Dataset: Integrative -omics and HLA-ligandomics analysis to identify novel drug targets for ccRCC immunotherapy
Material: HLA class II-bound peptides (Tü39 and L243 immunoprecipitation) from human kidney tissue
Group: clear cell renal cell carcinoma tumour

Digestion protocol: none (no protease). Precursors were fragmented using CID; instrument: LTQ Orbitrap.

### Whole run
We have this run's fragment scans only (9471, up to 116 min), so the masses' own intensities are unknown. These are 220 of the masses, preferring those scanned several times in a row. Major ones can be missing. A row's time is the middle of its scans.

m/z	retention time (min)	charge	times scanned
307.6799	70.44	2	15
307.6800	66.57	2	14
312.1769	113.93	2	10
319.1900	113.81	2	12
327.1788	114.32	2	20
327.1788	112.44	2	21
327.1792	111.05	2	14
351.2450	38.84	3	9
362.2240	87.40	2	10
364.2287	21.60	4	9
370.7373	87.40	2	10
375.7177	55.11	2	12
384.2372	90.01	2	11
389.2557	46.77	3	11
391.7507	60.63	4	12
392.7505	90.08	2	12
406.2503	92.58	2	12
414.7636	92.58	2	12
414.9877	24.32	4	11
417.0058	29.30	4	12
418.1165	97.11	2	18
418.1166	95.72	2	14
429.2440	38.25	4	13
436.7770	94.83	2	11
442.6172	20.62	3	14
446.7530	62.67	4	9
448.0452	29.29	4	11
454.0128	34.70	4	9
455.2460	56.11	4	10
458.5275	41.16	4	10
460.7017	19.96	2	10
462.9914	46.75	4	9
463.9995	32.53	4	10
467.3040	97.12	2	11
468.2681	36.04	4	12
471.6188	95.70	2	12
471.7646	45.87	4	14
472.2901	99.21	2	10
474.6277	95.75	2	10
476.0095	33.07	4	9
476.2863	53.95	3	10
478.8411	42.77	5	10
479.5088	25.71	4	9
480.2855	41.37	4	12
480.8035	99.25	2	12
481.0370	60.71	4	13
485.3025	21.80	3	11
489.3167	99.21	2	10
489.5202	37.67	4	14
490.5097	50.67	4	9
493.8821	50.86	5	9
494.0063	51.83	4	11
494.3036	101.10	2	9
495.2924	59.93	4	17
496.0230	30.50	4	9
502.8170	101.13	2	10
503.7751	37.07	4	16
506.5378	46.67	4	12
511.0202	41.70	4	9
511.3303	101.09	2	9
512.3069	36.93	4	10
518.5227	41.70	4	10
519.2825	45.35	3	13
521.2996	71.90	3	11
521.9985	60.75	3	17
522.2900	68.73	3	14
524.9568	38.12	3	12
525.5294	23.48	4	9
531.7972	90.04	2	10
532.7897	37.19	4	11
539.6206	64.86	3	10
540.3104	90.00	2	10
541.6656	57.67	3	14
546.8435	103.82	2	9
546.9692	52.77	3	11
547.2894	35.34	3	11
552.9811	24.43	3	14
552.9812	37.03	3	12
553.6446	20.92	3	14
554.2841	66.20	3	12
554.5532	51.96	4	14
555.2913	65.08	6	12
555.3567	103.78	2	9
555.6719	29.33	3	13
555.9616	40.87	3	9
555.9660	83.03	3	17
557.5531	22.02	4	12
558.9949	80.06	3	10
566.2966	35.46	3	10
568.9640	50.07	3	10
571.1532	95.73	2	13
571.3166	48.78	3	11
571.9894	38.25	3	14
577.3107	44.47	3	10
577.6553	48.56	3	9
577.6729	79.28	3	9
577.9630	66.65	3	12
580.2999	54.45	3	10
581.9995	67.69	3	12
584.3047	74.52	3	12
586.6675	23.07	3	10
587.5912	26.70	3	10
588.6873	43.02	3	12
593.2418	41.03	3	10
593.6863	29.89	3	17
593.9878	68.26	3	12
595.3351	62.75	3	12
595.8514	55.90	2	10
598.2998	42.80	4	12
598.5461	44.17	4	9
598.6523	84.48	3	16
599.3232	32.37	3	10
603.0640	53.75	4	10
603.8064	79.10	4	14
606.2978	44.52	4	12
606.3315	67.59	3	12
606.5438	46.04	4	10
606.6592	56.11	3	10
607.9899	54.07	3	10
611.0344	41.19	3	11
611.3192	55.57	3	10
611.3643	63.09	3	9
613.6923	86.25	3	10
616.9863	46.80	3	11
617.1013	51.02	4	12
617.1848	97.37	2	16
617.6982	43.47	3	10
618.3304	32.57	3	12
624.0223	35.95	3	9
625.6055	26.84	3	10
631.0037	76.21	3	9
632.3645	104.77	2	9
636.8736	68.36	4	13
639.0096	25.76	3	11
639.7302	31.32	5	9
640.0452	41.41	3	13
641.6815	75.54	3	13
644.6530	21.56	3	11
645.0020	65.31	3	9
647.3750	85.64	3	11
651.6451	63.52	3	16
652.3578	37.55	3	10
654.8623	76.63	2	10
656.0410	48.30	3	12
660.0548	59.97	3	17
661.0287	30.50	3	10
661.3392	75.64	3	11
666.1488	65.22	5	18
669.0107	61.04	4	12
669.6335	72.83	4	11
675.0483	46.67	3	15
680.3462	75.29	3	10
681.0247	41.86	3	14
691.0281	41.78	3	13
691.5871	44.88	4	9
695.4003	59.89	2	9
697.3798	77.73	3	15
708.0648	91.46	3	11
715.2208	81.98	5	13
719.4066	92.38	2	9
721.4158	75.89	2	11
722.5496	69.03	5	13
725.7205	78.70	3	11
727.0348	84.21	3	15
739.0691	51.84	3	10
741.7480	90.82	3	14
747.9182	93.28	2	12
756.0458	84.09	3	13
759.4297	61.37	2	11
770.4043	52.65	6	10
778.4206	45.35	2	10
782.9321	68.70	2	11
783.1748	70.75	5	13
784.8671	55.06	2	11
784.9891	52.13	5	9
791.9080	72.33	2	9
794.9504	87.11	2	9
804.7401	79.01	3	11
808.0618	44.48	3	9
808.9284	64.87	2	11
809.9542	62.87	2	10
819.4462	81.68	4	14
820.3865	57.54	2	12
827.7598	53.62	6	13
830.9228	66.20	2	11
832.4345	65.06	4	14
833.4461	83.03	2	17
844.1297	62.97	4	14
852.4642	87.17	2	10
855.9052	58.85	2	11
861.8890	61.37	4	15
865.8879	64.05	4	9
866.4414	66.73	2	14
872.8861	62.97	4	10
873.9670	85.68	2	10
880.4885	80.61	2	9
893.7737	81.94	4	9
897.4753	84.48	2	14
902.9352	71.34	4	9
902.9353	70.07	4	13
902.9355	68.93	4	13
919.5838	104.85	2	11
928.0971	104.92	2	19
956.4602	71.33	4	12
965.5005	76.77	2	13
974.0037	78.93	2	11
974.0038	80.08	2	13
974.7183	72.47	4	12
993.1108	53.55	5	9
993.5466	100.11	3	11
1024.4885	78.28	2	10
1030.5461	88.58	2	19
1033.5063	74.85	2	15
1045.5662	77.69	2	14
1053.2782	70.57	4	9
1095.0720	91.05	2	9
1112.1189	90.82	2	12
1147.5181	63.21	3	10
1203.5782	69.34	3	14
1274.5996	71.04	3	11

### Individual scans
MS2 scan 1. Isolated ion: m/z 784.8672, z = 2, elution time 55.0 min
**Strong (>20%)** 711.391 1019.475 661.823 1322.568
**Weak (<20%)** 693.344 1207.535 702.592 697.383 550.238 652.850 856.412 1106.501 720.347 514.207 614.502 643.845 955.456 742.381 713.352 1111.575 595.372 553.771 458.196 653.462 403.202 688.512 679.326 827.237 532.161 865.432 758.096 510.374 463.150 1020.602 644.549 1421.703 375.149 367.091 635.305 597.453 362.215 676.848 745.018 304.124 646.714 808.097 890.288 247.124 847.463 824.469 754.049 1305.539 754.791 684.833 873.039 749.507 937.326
Matched peaks: 247.12 y2, 550.24 y5, 676.85 y11^2, 720.35 y12^2, 742.38 b6, 856.41 b7, 1019.48 b8, 1106.50 b9, 553.77 b9^2, 1207.54 b10, 1322.57 b11, 661.82 b11^2, 1421.70 b12, 1305.54 b11-NH3
Rank 1: [+42.0106]-SSQIRQNYSTDVE, secure, 99%

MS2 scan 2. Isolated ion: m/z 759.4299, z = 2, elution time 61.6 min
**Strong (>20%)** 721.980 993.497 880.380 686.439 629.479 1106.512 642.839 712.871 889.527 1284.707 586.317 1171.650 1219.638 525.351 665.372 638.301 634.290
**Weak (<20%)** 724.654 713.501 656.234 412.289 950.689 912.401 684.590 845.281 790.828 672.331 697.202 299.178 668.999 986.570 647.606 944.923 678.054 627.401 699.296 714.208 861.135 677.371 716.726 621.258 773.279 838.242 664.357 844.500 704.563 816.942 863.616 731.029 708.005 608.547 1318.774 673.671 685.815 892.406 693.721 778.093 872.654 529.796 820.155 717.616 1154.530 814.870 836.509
Matched peaks: 993.50 y10, 1219.64 y12, 1318.77 y13, 299.18 b3, 525.35 b5, 889.53 b8, 986.57 b9, 1171.65 b11, 586.32 b11^2, 1284.71 b12, 677.37 b13-H2O^2, 712.87 b14-H2O^2
Rank 1: AQVIILNHPGQISAG, secure, 98%

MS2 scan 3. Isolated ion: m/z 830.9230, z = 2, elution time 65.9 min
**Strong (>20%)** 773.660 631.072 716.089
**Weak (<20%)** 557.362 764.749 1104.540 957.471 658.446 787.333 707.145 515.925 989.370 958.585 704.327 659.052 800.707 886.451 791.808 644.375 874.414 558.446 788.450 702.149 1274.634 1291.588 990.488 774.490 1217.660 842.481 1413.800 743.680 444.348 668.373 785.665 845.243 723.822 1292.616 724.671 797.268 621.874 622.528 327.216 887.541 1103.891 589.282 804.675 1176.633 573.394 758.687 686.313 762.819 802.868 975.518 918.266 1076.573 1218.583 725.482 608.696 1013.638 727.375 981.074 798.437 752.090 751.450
Matched peaks: 886.45 y8, 957.47 y9, 704.33 b6, 874.41 b8, 975.52 b9, 1104.54 b10, 1217.66 b11, 1274.63 b12, 686.31 b6-H2O
Rank 1: DVGEFRAVTELGRPD, probable, 90%

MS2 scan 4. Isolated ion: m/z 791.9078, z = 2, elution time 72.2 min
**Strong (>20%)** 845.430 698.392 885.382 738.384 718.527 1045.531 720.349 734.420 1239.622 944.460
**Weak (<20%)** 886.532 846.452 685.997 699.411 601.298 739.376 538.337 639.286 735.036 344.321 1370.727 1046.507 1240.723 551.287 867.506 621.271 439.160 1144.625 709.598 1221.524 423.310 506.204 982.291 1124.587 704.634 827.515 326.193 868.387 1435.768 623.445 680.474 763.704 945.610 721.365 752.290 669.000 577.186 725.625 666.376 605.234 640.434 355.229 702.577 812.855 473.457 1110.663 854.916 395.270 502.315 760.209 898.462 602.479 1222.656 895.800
Matched peaks: 601.30 y5, 698.39 y6, 845.43 y7, 1045.53 y9, 1144.63 y10, 1370.73 y12, 639.29 b6, 738.38 b7, 1239.62 b11, 1435.77 b13, 621.27 b6-H2O, 720.35 b7-H2O, 739.38 b7 13C
Rank 1: DPPEVTVFPKEPVE, secure, 99%

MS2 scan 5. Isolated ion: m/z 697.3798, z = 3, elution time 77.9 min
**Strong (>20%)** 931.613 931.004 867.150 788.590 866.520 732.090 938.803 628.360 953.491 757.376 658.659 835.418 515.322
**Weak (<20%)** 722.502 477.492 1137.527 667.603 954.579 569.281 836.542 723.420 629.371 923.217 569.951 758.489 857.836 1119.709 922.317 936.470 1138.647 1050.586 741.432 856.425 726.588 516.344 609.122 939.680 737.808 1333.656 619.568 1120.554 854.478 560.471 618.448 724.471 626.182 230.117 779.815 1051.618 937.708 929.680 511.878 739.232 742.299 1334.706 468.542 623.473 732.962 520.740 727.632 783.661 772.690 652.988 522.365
Matched peaks: 230.12 y2, 628.36 y5, 757.38 y6, 856.43 y7, 953.49 y8, 1050.59 b10, 866.52 b16^2, 931.00 b17^2, 936.47 y8-NH3, 1137.53 y10-NH3, 569.28 y10-NH3^2, 1120.55 b11-NH3, 629.37 y5 13C
Rank 1: VPPEVTVLTNSPVELREPN, probable, 90%

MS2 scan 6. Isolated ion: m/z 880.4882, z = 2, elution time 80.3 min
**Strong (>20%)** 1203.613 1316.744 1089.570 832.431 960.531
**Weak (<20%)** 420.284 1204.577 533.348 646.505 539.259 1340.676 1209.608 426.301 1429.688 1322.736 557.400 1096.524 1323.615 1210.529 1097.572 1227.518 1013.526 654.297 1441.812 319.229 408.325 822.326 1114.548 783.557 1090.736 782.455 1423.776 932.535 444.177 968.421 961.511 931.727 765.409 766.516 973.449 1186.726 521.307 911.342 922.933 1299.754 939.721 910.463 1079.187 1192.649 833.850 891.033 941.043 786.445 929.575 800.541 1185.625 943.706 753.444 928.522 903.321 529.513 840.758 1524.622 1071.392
Matched peaks: 533.35 y5, 960.53 y8, 1089.57 y9, 1203.61 y10, 1316.74 y11, 1114.55 b10, 1340.68 b12, 1441.81 b13, 1185.63 y10-H2O, 910.46 b9-H2O, 1096.52 b10-H2O, 1209.61 b11-H2O, 1322.74 b12-H2O, 1423.78 b13-H2O, 444.18 EQW internal
Rank 1: TGATLINEQWLLTTAK, secure, 99%

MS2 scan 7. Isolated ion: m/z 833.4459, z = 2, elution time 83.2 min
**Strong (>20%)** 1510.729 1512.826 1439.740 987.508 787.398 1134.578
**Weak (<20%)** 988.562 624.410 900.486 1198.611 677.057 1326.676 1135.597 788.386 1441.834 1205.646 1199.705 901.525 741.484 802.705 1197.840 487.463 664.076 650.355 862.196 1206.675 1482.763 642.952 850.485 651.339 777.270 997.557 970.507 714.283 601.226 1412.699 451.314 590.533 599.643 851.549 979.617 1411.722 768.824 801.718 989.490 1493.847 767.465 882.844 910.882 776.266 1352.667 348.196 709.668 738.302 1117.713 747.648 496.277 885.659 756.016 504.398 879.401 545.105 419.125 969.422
Matched peaks: 787.40 y6, 900.49 y7, 987.51 y8, 1134.58 y9, 1205.65 y10, 1352.67 y11, 1198.61 b10, 1326.68 b11, 1439.74 b12, 1510.73 b13, 970.51 y8-NH3, 1482.76 a13, 1135.60 y9 13C
Rank 1: LAEFAFSLYRQLAH, secure, 99%

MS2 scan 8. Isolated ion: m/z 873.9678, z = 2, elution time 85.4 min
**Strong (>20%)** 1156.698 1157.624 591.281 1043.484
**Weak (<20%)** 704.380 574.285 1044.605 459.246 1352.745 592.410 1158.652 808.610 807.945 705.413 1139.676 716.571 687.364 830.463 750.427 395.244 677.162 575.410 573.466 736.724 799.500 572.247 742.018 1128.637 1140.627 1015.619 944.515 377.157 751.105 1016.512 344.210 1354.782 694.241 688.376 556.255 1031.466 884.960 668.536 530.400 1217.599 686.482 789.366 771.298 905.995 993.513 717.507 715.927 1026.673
Matched peaks: 591.28 y5, 704.38 y6, 1217.60 y11, 830.46 b7, 944.52 b8, 1156.70 b10, 1352.75 b12, 750.43 b13^2, 807.95 b14^2, 377.16 y3-H2O, 687.36 y6-NH3, 1139.68 b10-NH3, 688.38 y6-NH3 13C
Rank 1: YPRISVNNVLPVFDN, secure, 99%

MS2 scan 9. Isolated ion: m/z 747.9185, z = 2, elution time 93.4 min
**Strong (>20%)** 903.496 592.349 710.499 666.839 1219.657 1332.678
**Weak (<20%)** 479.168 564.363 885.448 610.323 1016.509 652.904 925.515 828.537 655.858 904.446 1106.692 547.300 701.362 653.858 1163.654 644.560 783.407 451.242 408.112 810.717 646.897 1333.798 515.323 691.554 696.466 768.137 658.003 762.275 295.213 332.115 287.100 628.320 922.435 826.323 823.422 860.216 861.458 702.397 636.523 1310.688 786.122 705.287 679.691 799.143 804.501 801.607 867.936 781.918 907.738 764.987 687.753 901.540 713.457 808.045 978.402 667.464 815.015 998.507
Matched peaks: 903.50 y9, 1163.65 y11, 1310.69 y12, 655.86 y12^2, 592.35 b5, 1219.66 b11, 610.32 b11^2, 885.45 y9-H2O, 628.32 PDSSKL internal
Rank 1: AIFFLPDSSKLLSG, probable, 85%

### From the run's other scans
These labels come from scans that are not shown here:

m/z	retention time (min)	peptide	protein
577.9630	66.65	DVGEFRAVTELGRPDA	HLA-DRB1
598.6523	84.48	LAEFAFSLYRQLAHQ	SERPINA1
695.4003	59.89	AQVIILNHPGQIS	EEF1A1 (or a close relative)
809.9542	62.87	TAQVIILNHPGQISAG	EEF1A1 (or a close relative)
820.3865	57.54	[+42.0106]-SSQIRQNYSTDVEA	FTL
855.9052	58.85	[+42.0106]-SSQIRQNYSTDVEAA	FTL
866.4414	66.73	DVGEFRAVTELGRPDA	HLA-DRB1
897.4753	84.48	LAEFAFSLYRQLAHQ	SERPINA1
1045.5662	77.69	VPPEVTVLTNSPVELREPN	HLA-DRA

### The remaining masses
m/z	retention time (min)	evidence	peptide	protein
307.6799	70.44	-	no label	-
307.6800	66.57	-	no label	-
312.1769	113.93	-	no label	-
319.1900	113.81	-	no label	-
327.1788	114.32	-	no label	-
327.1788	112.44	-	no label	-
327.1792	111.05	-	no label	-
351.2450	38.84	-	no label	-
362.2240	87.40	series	likely a PEG-type polymer or detergent, in a series 44.026 Da apart in neutral mass	-
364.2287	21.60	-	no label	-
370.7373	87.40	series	likely a PEG-type polymer or detergent, in a series 44.026 Da apart in neutral mass	-
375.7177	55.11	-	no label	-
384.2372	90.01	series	likely a PEG-type polymer or detergent, in a series 44.026 Da apart in neutral mass	-
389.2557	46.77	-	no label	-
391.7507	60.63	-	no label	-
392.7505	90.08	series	likely a PEG-type polymer or detergent, in a series 44.026 Da apart in neutral mass	-
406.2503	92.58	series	likely a PEG-type polymer or detergent, in a series 44.026 Da apart in neutral mass	-
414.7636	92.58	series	likely a PEG-type polymer or detergent, in a series 44.026 Da apart in neutral mass	-
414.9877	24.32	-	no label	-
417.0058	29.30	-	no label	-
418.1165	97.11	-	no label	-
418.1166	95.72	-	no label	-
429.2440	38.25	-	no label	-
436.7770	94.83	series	likely a PEG-type polymer or detergent, in a series 44.026 Da apart in neutral mass	-
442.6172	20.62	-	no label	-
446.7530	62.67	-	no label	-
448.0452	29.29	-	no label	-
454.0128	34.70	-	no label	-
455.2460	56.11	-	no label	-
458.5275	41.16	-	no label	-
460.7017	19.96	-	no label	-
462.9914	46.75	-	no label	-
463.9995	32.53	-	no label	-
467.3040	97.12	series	likely a PEG-type polymer or detergent, in a series 44.026 Da apart in neutral mass	-
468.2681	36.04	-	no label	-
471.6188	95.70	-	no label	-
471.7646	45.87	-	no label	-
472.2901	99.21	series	likely a PEG-type polymer or detergent, in a series 44.026 Da apart in neutral mass	-
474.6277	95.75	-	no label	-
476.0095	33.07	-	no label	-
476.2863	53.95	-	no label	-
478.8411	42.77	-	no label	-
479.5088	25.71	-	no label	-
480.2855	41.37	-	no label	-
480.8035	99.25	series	likely a PEG-type polymer or detergent, in a series 44.026 Da apart in neutral mass	-
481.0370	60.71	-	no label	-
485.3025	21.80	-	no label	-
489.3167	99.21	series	likely a PEG-type polymer or detergent, in a series 44.026 Da apart in neutral mass	-
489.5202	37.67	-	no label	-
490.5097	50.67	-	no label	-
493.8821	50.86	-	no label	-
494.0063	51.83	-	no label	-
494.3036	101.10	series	likely a PEG-type polymer or detergent, in a series 44.026 Da apart in neutral mass	-
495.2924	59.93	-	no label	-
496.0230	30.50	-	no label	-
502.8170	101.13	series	likely a PEG-type polymer or detergent, in a series 44.026 Da apart in neutral mass	-
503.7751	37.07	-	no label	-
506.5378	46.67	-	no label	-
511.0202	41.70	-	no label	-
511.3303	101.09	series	likely a PEG-type polymer or detergent, in a series 44.026 Da apart in neutral mass	-
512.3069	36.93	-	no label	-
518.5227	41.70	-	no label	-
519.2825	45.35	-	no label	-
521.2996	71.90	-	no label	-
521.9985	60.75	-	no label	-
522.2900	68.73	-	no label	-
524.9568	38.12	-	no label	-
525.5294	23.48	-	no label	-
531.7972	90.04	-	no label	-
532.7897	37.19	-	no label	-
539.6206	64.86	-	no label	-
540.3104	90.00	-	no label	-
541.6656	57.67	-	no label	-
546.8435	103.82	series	likely a PEG-type polymer or detergent, in a series 44.026 Da apart in neutral mass	-
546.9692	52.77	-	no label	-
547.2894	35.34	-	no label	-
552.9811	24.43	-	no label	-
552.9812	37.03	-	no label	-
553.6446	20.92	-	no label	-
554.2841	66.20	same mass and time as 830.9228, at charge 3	DVGEFRAVTELGRPD	HLA-DRB1
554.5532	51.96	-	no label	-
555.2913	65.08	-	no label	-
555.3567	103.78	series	likely a PEG-type polymer or detergent, in a series 44.026 Da apart in neutral mass	-
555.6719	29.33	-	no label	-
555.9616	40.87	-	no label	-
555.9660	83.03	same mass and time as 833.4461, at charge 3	LAEFAFSLYRQLAH	SERPINA1
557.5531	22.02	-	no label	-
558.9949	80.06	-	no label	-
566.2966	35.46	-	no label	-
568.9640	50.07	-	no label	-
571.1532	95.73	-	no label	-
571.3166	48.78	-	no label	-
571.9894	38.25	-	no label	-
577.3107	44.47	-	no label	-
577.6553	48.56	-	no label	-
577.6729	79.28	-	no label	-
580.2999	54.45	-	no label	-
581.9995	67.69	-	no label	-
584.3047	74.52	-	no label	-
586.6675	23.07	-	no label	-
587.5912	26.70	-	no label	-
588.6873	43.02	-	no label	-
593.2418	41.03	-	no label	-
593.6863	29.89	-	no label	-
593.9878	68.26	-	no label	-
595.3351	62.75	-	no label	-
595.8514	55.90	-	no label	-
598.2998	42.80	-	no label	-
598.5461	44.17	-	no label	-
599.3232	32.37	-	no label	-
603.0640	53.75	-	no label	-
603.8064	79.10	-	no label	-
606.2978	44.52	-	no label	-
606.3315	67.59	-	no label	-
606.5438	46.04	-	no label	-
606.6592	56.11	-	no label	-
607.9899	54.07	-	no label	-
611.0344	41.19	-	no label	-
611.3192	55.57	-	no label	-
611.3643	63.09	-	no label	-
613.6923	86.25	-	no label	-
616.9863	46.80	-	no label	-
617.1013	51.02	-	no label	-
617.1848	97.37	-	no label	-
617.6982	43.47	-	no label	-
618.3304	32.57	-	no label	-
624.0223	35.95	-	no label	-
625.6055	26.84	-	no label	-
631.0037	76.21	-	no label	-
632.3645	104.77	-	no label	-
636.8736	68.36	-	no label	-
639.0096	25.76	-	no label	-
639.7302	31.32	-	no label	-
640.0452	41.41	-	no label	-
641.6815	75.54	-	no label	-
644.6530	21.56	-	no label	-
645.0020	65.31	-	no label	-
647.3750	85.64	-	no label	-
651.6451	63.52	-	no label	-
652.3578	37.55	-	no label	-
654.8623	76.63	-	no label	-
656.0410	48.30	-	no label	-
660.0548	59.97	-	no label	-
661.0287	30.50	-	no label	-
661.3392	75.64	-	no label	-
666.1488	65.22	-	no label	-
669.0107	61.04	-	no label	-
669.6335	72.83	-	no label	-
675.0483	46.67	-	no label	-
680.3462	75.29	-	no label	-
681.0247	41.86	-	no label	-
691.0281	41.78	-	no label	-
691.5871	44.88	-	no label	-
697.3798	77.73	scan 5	VPPEVTVLTNSPVELREPN	HLA-DRA
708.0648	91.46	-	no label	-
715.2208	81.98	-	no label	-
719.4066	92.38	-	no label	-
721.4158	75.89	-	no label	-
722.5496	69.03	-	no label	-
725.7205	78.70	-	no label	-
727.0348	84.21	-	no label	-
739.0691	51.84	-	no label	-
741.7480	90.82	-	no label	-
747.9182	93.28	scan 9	AIFFLPDSSKLLSG	MAN1A1
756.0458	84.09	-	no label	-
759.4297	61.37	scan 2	AQVIILNHPGQISAG	EEF1A1 (or a close relative)
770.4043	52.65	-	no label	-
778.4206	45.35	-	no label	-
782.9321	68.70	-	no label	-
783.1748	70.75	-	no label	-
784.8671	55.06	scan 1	[+42.0106]-SSQIRQNYSTDVE	FTL
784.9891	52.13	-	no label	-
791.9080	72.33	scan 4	DPPEVTVFPKEPVE	HLA-DPA1
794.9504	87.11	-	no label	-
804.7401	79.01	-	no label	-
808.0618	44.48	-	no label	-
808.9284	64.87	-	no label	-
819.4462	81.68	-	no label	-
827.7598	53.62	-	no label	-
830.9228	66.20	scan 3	DVGEFRAVTELGRPD	HLA-DRB1
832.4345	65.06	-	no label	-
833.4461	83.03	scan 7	LAEFAFSLYRQLAH	SERPINA1
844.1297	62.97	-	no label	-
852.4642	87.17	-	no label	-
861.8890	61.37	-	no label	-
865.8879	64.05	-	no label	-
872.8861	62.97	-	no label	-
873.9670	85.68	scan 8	YPRISVNNVLPVFDN	CTSD
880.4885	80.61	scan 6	TGATLINEQWLLTTAK	HP (or a close relative)
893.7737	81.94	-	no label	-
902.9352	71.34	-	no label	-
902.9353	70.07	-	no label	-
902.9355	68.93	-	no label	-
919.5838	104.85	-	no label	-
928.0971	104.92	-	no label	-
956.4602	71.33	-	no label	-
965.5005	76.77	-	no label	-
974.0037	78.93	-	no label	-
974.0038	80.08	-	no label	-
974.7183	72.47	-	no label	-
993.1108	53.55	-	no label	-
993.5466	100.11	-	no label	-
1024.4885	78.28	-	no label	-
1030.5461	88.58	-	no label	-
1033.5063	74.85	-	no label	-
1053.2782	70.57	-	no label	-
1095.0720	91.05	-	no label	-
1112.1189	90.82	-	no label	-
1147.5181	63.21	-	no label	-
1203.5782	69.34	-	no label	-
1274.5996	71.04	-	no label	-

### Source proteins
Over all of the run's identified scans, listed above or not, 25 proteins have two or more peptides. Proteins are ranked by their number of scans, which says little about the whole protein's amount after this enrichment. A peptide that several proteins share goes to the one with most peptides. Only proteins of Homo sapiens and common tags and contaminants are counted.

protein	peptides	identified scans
Elongation factor 1-alpha 1 (EEF1A1, P68104) (or a close relative)	5	27
HLA class II histocompatibility antigen, DR alpha chain (HLA-DRA, P01903)	3	26
Alpha-1-antitrypsin (SERPINA1, P01009)	3	24
HLA class II histocompatibility antigen, DP alpha 1 chain (HLA-DPA1, P20036)	3	19
Ferritin light chain (FTL, P02792)	3	14
Immunoglobulin lambda-1 light chain (P0DOX8) (or a close relative)	3	13
Cathepsin D (CTSD, P07339)	5	11
Apolipoprotein A-IV (APOA4, P06727)	3	11
Endoglin (ENG, P17813)	2	10
Amyloid-beta precursor protein (APP, P05067)	3	9
Complement C4-A (C4A, P0C0L4) (or a close relative)	4	8
HLA class II histocompatibility antigen, DRB1 beta chain (HLA-DRB1, P01911)	4	8
C-reactive protein (CRP, P02741)	3	8
Heat shock cognate 71 kDa protein (HSPA8, P11142)	3	7
Probable serine carboxypeptidase CPVL (CPVL, Q9H3G5)	2	7
Haptoglobin (HP, P00738) (or a close relative)	2	6
HLA class II histocompatibility antigen gamma chain (CD74, P04233)	3	4
Mannosyl-oligosaccharide 1,2-alpha-mannosidase IA (MAN1A1, P33908)	2	3
Apolipoprotein B-100 (APOB, P04114)	2	3
Chondroitin sulfate proteoglycan 4 (CSPG4, Q6UVK1)	2	3
Cathepsin S (CTSS, P25774)	2	2
HLA class II histocompatibility antigen, DR beta 3 chain (HLA-DRB3, P79483)	2	2
Complement factor B (CFB, P00751)	2	2
Complement C3 (C3, P01024)	2	2
Proline-rich acidic protein 1 (PRAP1, Q96NZ9)	2	2